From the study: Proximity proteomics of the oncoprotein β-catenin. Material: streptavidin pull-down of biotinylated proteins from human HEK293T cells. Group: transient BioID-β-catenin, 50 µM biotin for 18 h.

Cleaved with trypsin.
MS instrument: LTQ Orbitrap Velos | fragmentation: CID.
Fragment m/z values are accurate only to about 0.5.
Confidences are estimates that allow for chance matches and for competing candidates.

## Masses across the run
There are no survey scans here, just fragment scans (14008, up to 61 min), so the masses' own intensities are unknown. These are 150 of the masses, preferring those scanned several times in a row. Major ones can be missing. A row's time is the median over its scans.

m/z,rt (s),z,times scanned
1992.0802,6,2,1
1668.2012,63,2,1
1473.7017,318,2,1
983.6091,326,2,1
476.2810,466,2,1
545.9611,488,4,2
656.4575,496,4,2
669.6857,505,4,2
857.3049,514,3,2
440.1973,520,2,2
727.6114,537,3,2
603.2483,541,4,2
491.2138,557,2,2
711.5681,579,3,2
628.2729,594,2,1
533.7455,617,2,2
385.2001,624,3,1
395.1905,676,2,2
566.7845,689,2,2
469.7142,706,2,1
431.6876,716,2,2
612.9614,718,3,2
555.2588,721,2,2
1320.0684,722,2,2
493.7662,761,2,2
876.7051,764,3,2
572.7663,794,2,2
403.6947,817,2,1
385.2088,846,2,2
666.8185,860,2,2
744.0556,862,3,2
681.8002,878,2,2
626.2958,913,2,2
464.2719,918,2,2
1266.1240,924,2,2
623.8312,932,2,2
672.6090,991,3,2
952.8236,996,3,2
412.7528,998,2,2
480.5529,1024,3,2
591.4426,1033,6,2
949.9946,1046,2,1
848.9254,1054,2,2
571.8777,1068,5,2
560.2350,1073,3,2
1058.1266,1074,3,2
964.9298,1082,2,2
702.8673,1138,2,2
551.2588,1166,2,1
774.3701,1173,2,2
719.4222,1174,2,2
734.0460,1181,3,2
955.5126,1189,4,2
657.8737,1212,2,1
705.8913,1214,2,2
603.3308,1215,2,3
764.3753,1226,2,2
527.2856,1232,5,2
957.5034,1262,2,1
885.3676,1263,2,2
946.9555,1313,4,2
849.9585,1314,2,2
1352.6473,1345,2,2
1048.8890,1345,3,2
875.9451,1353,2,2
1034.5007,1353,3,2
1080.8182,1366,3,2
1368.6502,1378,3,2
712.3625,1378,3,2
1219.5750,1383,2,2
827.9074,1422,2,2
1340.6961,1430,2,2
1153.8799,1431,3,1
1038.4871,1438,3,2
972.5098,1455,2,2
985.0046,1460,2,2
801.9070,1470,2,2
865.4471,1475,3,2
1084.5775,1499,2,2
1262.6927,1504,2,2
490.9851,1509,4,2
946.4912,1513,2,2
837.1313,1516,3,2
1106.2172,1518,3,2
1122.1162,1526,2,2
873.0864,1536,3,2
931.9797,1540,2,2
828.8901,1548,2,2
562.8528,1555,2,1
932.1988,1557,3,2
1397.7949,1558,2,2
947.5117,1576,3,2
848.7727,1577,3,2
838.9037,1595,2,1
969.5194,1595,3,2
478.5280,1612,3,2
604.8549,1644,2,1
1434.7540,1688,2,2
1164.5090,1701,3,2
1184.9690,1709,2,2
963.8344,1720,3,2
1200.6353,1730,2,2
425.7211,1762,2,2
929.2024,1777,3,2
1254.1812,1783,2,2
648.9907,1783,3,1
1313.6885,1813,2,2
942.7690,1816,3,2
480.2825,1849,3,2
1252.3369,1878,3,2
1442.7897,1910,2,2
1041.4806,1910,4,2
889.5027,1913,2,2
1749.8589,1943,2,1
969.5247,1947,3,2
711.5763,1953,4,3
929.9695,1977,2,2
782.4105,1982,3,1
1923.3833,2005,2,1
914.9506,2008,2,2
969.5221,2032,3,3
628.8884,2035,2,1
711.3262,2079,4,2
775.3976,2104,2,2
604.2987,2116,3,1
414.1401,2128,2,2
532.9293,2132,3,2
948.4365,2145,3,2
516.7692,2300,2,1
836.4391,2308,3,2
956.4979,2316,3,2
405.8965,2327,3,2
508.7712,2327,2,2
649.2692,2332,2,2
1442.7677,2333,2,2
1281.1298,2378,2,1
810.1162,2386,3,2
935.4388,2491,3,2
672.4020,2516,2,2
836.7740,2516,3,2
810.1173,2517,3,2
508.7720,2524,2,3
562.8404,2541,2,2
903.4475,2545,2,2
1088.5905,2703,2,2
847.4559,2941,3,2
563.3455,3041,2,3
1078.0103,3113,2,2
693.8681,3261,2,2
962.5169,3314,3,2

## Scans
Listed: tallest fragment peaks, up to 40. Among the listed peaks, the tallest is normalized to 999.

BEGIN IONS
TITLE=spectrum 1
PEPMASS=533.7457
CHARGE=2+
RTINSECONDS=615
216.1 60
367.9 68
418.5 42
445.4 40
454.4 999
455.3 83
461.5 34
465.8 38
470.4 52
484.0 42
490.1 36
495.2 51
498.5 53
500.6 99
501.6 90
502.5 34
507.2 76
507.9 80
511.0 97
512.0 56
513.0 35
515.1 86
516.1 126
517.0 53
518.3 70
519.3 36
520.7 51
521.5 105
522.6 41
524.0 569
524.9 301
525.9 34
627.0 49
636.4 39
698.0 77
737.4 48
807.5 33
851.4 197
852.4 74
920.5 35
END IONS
Sequence: SQNTDM[+15.9949]VQK [0.90]
Labelled peaks:
mz,ion
521.5,y4
636.4,y5
737.4,y6
851.4,y7
216.1,b2
920.5,b8
518.3,a5
522.6,y4 M+1
852.4,y7 M+1

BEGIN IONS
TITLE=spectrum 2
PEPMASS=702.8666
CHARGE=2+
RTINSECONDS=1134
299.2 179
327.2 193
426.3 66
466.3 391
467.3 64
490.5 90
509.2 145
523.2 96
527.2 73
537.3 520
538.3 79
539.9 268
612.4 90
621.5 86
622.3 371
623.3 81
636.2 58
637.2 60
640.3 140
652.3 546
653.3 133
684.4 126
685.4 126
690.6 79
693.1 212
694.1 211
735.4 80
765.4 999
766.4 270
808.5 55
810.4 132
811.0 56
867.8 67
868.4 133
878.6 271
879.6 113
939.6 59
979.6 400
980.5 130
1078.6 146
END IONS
Sequence: YYVTIIDAPGHR [0.99]
Labelled peaks:
mz,ion
466.3,y4
537.3,y5
652.3,y6
765.4,y7
878.6,y8
979.6,y9
490.5,y9^2
1078.6,y10
539.9,y10^2
621.5,y11^2
327.2,b2
426.3,b3
527.2,b4
640.3,b5
868.4,b7
939.6,b8
509.2,b4-H2O
622.3,b5-H2O
735.4,b6-H2O
299.2,a2
612.4,a5
467.3,y4 M+1
538.3,y5 M+1
623.3,b5-H2O M+1
653.3,y6 M+1
766.4,y7 M+1
879.6,y8 M+1
980.5,y9 M+1

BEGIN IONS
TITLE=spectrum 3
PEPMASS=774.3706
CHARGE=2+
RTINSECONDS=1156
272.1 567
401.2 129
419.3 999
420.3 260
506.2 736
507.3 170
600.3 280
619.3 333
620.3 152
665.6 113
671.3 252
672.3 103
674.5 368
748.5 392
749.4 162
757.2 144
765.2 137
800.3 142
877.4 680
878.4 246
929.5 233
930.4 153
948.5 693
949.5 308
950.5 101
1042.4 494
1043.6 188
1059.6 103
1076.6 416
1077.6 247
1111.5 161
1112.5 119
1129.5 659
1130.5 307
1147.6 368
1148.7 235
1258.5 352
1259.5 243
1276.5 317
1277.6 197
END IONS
Sequence: AEAEAQAEELSFPR [0.99]
Labelled peaks:
mz,ion
419.3,y3
506.2,y4
619.3,y5
748.5,y6
877.4,y7
948.5,y8
1076.6,y9
1147.6,y10
674.5,y12^2
600.3,b6
671.3,b7
800.3,b8
929.5,b9
1042.4,b10
1129.5,b11
1111.5,b11-H2O
272.1,y2 or b3
401.2,b4 or y3-H2O
1276.5,y11 or b12
765.2,precursor-H2O^2
420.3,y3 M+1
507.3,y4 M+1
620.3,y5 M+1
672.3,b7 M+1
749.4,y6 M+1
878.4,y7 M+1
930.4,b9 M+1
949.5,y8 M+1
1043.6,b10 M+1
1077.6,y9 M+1
1130.5,b11 M+1
1148.7,y10 M+1

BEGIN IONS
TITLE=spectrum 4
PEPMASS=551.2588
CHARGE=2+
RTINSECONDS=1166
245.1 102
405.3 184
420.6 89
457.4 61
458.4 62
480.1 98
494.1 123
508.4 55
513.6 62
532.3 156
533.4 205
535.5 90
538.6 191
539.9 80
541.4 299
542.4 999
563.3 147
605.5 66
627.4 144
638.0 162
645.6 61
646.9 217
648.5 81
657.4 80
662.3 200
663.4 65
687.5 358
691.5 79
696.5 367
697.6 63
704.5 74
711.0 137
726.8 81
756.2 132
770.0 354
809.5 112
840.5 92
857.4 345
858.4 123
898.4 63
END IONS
Sequence: DETEFYLGK [0.99]
Labelled peaks:
mz,ion
480.1,y4
627.4,y5
756.2,y6
857.4,y7
245.1,b2
898.4,b7
542.4,precursor-H2O^2
858.4,y7 M+1

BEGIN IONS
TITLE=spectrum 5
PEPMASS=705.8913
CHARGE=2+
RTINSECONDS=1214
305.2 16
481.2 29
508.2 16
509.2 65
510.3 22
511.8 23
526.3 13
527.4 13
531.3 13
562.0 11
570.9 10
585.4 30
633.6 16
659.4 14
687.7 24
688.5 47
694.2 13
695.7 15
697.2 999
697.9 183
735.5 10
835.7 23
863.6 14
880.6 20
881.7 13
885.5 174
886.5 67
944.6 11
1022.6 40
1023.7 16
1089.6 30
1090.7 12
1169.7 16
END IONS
Sequence: QLFHPEQLITGK [0.75]; QIFHPEQLITGK [0.20]
The sequence fits with Ile and with Leu.
Labelled peaks, taking the likeliest candidate:
mz,ion
305.2,y3
885.5,y8
1022.6,y9
511.8,y9^2
585.4,y10^2
509.2,b4-NH3
1089.6,b9-NH3
697.2,precursor-H2O^2
510.3,b4-NH3 M+1
886.5,y8 M+1
1023.7,y9 M+1
1090.7,b9-NH3 M+1

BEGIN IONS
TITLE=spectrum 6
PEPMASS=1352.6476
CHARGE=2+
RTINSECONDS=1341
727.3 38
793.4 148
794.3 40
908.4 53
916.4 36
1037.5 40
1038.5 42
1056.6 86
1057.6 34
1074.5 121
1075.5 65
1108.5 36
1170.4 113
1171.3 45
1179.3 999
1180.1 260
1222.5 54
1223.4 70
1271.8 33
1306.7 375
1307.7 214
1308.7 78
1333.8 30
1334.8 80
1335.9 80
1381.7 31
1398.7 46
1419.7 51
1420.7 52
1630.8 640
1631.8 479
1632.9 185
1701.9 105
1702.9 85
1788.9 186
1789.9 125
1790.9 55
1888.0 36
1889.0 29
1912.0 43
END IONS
Sequence: YPSPPMGSVSAPNLPTAEDNLEYVR [0.99]
Labelled peaks:
mz,ion
793.4,y6
908.4,y7
1037.5,y8
1108.5,y9
1306.7,y11
1419.7,y12
1630.8,y14
1701.9,y15
1788.9,y16
1888.0,y17
1179.3,y22^2
1222.5,y23^2
916.4,b9
1074.5,b11
1398.7,b14
1912.0,b19
1170.4,y22-H2O^2
1056.6,b11-H2O
1381.7,b14-NH3
794.3,y6 M+1
1057.6,b11-H2O M+1
1075.5,b11 M+1
1307.7,y11 M+1
1420.7,y12 M+1
1631.8,y14 M+1
1702.9,y15 M+1
1789.9,y16 M+1
1889.0,y17 M+1

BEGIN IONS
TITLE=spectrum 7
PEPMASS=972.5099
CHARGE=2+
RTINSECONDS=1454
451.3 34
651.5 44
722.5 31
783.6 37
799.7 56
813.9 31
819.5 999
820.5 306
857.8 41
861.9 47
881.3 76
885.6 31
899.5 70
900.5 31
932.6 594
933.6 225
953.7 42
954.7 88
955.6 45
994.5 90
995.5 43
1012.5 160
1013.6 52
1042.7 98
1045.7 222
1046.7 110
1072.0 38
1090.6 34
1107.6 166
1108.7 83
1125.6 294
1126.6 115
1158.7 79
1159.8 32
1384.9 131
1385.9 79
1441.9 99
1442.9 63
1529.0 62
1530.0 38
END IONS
Sequence: TQDASGPELILPASIEFR [0.99]
Labelled peaks:
mz,ion
451.3,y3
651.5,y5
722.5,y6
819.5,y7
932.6,y8
1045.7,y9
1158.7,y10
1384.9,y12
1441.9,y13
1529.0,y14
899.5,b9
1012.5,b10
1125.6,b11
881.3,b9-H2O
994.5,b10-H2O
1107.6,b11-H2O
820.5,y7 M+1
900.5,b9 M+1
933.6,y8 M+1
1013.6,b10 M+1
1046.7,y9 M+1
1126.6,b11 M+1
1159.8,y10 M+1
1385.9,y12 M+1
1442.9,y13 M+1
1530.0,y14 M+1

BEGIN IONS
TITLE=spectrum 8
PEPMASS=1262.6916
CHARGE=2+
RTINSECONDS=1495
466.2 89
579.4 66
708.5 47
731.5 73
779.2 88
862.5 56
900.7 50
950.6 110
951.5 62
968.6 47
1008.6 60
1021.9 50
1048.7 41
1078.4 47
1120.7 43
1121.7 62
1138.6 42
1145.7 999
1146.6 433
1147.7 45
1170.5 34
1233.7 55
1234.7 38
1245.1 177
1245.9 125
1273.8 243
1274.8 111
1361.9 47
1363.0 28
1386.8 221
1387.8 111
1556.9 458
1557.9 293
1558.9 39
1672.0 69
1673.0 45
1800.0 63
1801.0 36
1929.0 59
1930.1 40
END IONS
Sequence: QGALLLEQDGIIKPWMGGEISLR [0.90]
Labelled peaks:
mz,ion
731.5,y7
862.5,y8
1048.7,y9
1145.7,y10
1273.8,y11
1386.8,y12
1556.9,y14
779.2,y14^2
1672.0,y15
1800.0,y16
900.7,y16^2
1929.0,y17
1021.9,y18^2
1078.4,y19^2
1170.5,y21^2
968.6,b9
1138.6,b11
466.2,b5-NH3
579.4,b6-NH3
708.5,b7-NH3
950.6,b9-H2O
1008.6,b10-NH3
1120.7,b11-H2O
1121.7,b11-NH3
1233.7,b12-H2O
1361.9,b13-H2O
1146.6,y10 M+1
1274.8,y11 M+1
1387.8,y12 M+1
1557.9,y14 M+1
1673.0,y15 M+1
1801.0,y16 M+1
1930.1,y17 M+1

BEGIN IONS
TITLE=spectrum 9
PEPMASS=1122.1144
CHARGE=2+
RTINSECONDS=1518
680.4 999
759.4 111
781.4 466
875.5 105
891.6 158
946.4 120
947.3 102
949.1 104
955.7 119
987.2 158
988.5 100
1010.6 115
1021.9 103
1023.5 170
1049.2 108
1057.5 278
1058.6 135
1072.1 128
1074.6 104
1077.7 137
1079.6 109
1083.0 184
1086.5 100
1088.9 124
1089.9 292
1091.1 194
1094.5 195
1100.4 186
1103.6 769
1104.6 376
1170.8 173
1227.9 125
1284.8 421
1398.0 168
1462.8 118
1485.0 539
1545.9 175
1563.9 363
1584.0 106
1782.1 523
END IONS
Sequence: M[+15.9949]SVQPTVSLGGFEITPPVVLR [0.99]
Labelled peaks:
mz,ion
680.4,y6
781.4,y7
1023.5,y9
1170.8,y10
1227.9,y11
1284.8,y12
1398.0,y13
1485.0,y14
1584.0,y15
1782.1,y17
891.6,y17^2
955.7,y18^2
759.4,b7
1462.8,b14
1563.9,b15
1545.9,b15-H2O

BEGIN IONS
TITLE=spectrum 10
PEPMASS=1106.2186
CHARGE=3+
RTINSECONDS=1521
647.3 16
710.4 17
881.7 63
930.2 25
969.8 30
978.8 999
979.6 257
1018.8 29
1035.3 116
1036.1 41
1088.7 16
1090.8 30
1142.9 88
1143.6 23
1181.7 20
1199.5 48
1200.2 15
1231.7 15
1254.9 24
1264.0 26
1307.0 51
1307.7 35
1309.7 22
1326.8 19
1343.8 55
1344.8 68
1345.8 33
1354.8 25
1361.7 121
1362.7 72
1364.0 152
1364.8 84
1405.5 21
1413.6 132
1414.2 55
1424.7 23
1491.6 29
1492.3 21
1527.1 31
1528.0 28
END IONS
Sequence: TYAGVVNSQLSQLPPHSIDQGAEDVVMAFSR [0.99]
Labelled peaks:
mz,ion
710.4,y6
1309.7,y12
1424.7,y13
930.2,y17^2
978.8,y18^2
1035.3,y19^2
1142.9,y21^2
1307.0,y24^2
1364.0,y25^2
1413.6,y26^2
1361.7,b13
1354.8,y25-H2O^2
1343.8,b13-H2O
1362.7,b13 M+1

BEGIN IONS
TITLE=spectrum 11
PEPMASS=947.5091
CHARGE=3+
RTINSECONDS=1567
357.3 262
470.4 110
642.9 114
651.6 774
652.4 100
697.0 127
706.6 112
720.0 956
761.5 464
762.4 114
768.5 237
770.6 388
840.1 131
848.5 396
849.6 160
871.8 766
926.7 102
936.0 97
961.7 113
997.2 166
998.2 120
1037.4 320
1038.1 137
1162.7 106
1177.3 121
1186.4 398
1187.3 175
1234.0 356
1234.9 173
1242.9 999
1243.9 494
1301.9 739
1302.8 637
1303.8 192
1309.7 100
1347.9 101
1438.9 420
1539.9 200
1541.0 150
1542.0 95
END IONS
Sequence: ISSLMHVPPSLFTEPNEISQYLPIK [0.90]
Labelled peaks:
mz,ion
357.3,y3
470.4,y4
761.5,y6
848.5,y7
961.7,y8
1301.9,y11
651.6,y11^2
840.1,y14^2
1037.4,y18^2
768.5,b7
1162.7,b11
1309.7,b12
1539.9,b14
770.6,b14^2
997.2,b18^2
1186.4,b21^2
1242.9,b22^2
1347.9,b24^2
697.0,b13-H2O^2
1177.3,b21-H2O^2
762.4,y6 M+1
849.6,y7 M+1
1302.8,y11 M+1
1541.0,b14 M+1

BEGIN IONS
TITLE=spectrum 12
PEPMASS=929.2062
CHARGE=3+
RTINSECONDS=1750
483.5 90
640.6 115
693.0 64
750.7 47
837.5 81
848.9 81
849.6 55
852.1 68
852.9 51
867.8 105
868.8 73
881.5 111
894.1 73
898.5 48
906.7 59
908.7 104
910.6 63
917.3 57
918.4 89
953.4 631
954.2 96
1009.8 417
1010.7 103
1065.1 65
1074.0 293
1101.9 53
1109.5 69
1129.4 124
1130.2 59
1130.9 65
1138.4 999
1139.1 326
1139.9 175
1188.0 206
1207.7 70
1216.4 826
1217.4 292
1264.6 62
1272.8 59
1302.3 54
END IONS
Sequence: ALGLGVEQLPVVFEDVVLHQATILPK [0.90]
Labelled peaks:
mz,ion
953.4,y17^2
1009.8,y18^2
1074.0,y19^2
1138.4,y20^2
1188.0,y21^2
1216.4,y22^2
1272.8,y23^2
848.9,y23^3
640.6,b7
881.5,b9
1129.4,y20-H2O^2
483.5,a6

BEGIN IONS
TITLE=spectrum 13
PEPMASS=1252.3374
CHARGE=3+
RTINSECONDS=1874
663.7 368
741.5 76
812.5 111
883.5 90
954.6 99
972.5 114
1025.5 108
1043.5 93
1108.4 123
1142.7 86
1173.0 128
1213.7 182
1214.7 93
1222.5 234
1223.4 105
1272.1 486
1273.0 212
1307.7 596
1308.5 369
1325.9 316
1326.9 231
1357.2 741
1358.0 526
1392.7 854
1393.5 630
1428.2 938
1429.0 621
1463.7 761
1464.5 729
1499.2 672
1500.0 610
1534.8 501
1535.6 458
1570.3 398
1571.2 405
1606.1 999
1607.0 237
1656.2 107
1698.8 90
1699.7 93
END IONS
Sequence: GSSGASVAAAAAAAVAVVESMVTATEVAPPPPPVEVPIRK [0.90]
Labelled peaks:
mz,ion
741.5,y6
1325.9,y12
663.7,y12^2
1108.4,y21^2
1173.0,y22^2
1222.5,y23^2
1272.1,y24^2
1307.7,y25^2
1357.2,y26^2
1392.7,y27^2
1428.2,y28^2
1463.7,y29^2
1534.8,y31^2
1570.3,y32^2
1698.8,y35^2
972.5,b13
1043.5,b14
1142.7,b15
1213.7,b16
812.5,b11-H2O
883.5,b12-H2O
954.6,b13-H2O
1025.5,b14-H2O
1214.7,b16 M+1
1326.9,y12 M+1

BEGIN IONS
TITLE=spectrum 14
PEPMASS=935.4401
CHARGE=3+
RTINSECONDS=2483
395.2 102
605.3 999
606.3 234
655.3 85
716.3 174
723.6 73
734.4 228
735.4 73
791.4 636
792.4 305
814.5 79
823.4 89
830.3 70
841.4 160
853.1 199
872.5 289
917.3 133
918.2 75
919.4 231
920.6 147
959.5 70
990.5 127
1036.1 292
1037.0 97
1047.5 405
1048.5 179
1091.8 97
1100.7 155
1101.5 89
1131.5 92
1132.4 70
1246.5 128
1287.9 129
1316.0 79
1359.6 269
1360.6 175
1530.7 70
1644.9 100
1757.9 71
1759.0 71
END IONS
Sequence: TEPMAWNETADLGLDIGAQGEPLGYR [0.90]
Labelled peaks:
mz,ion
395.2,y3
605.3,y5
734.4,y6
791.4,y7
919.4,y8
990.5,y9
1047.5,y10
723.6,y14^2
1287.9,y24^2
716.3,b6
830.3,b7
959.5,b8
1131.5,b10
1246.5,b11
1359.6,b12
1757.9,b16
1100.7,b21^2
1316.0,b25^2
1091.8,b21-H2O^2
1036.1,b20^2 or y20-H2O^2
606.3,y5 M+1
735.4,y6 M+1
792.4,y7 M+1
920.6,y8 M+1
1048.5,y10 M+1
1132.4,b10 M+1
1360.6,b12 M+1
1759.0,b16 M+1

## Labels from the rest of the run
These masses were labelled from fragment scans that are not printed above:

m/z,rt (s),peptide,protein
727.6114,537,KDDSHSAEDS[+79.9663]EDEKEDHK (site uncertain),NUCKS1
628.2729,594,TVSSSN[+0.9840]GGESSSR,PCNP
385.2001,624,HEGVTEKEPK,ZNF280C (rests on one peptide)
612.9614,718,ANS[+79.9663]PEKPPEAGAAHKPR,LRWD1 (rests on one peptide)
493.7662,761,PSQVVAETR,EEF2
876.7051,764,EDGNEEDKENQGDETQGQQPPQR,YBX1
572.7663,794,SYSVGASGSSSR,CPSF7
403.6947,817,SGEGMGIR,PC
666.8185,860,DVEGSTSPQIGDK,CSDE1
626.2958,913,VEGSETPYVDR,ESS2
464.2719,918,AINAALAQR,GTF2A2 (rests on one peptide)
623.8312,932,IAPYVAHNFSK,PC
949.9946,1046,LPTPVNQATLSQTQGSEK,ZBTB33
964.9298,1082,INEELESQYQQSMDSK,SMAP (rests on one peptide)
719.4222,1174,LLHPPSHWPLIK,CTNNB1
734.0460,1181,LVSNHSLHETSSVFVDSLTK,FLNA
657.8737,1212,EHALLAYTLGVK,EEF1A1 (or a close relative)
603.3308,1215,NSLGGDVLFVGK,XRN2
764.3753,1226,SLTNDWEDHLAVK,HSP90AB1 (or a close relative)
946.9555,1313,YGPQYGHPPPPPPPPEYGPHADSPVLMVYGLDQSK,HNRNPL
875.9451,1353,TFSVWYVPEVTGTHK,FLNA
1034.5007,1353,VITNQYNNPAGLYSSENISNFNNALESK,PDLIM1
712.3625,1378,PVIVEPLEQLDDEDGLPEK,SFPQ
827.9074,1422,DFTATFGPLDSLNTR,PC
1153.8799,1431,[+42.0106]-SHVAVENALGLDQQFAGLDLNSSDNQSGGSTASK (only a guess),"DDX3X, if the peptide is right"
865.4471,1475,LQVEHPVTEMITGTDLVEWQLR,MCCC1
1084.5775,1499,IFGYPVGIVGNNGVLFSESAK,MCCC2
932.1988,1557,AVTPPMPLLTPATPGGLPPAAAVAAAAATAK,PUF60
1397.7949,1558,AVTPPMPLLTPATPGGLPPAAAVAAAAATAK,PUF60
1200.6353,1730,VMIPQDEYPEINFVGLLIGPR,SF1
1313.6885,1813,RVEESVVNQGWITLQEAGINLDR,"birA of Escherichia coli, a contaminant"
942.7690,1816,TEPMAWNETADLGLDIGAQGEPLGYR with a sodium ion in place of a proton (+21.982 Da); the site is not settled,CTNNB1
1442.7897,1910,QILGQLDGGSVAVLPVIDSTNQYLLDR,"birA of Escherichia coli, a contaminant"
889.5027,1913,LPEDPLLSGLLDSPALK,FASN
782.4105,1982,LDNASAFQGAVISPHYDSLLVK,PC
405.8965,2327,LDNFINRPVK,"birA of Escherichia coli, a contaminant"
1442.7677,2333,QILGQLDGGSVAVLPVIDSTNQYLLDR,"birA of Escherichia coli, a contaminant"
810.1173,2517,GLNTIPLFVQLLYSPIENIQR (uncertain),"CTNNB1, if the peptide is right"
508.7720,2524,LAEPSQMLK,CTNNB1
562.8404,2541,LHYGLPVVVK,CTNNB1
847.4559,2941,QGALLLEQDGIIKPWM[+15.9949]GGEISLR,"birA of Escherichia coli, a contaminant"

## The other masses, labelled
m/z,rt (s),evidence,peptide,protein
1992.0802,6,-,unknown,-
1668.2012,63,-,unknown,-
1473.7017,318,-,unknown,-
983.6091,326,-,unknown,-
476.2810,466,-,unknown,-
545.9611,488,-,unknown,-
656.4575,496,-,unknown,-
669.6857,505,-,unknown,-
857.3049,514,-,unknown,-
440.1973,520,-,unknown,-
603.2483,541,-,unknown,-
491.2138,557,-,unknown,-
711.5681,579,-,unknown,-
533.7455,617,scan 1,SQNTDM[+15.9949]VQK,CLINT1
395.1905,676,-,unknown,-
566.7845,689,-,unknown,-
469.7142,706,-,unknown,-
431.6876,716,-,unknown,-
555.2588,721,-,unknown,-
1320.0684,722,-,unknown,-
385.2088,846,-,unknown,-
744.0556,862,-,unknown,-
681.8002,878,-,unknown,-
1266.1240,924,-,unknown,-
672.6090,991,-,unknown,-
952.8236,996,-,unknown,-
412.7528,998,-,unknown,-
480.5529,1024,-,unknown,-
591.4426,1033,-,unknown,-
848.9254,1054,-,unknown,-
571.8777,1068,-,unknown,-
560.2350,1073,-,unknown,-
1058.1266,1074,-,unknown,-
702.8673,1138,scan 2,YYVTIIDAPGHR,EEF1A1 (or a close relative)
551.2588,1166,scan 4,DETEFYLGK,RPL35A
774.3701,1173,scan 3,AEAEAQAEELSFPR,PC
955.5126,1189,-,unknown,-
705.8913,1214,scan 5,QLFHPEQLITGK (I or L uncertain),TUBA1B (or a close relative)
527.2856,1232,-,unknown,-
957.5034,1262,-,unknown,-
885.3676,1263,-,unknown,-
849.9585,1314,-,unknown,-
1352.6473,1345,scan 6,YPSPPMGSVSAPNLPTAEDNLEYVR,CRKL
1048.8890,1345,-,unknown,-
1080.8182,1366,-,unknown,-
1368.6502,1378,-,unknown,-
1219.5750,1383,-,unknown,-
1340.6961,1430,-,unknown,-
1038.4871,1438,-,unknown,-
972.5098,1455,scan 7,TQDASGPELILPASIEFR,AFDN
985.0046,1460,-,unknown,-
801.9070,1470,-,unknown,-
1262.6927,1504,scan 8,QGALLLEQDGIIKPWMGGEISLR,"birA of Escherichia coli, a contaminant"
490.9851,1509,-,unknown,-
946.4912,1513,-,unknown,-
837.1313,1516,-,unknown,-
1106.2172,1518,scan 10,TYAGVVNSQLSQLPPHSIDQGAEDVVMAFSR,CTNNBIP1
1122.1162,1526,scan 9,M[+15.9949]SVQPTVSLGGFEITPPVVLR,NPM1
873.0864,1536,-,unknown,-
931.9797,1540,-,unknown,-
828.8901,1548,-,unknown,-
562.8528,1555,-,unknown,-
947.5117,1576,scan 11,ISSLMHVPPSLFTEPNEISQYLPIK,TIPRL
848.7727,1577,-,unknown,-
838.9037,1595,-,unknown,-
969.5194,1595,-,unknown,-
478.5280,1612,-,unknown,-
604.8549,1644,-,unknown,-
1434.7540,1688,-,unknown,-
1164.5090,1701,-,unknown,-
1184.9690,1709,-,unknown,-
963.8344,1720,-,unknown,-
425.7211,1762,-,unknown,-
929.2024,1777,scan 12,ALGLGVEQLPVVFEDVVLHQATILPK,FASN
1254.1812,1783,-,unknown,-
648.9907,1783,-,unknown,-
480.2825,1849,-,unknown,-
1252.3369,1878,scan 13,GSSGASVAAAAAAAVAVVESMVTATEVAPPPPPVEVPIRK,CHD4
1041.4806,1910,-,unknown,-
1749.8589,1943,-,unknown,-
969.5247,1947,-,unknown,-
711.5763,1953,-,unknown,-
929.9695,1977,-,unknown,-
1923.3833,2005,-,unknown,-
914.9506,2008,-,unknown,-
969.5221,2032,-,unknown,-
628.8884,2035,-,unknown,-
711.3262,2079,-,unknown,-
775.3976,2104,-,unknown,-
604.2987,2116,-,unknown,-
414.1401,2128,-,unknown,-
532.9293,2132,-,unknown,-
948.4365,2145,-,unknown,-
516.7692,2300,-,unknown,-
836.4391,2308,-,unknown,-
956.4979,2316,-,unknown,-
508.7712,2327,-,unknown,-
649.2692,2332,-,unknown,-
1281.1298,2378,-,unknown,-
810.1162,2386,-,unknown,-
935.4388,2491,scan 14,TEPMAWNETADLGLDIGAQGEPLGYR,CTNNB1
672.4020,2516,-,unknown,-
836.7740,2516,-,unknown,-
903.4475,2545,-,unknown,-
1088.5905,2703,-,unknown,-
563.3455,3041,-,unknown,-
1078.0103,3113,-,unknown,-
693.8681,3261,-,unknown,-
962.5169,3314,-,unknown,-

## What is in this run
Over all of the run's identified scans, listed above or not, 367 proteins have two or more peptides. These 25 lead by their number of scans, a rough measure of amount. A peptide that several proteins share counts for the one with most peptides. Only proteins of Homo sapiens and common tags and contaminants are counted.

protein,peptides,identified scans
"Catenin beta-1 (CTNNB1, P35222)",59,877
"Bifunctional ligase/repressor BirA (birA, P06709, Escherichia coli), a common contaminant",35,781
"Streptavidin (P22629, Streptomyces avidinii), a common contaminant",7,203
"Fatty acid synthase (FASN, P49327)",77,114
"Filamin-A (FLNA, P21333)",64,74
"Pyruvate carboxylase, mitochondrial (PC, P11498)",43,72
"Acetyl-CoA carboxylase 1 (ACACA, Q13085)",47,48
"Histone H4 (H4C1, P62805)",7,47
"T-complex protein 1 subunit theta (CCT8, P50990)",28,34
"Afadin (AFDN, P55196)",26,33
"Splicing factor, proline- and glutamine-rich (SFPQ, P23246)",24,30
"Propionyl-CoA carboxylase alpha chain, mitochondrial (PCCA, P05165)",24,29
"Heat shock 70 kDa protein 1A (HSPA1A, P0DMV8)",22,29
"Histone H2A type 1-A (H2AC1, Q96QV6) (or a close relative)",7,29
"Non-POU domain-containing octamer-binding protein (NONO, Q15233)",18,28
"Propionyl-CoA carboxylase beta chain, mitochondrial (PCCB, P05166)",20,25
"Host cell factor 1 (HCFC1, P51610)",20,22
"Double-strand break repair protein MRE11 (MRE11, P49959)",19,22
"Histone H2B type 1-D (H2BC5, P58876) (or a close relative)",4,22
"Methylcrotonoyl-CoA carboxylase beta chain, mitochondrial (MCCC2, Q9HCC0)",16,21
"Catenin alpha-1 (CTNNA1, P35221)",19,20
"ATP-binding cassette sub-family F member 2 (ABCF2, Q9UG63)",15,20
"Src substrate cortactin (CTTN, Q14247)",19,19
"Endoplasmic reticulum chaperone BiP (HSPA5, P11021)",18,18
"Cytoskeleton-associated protein 5 (CKAP5, Q14008)",16,18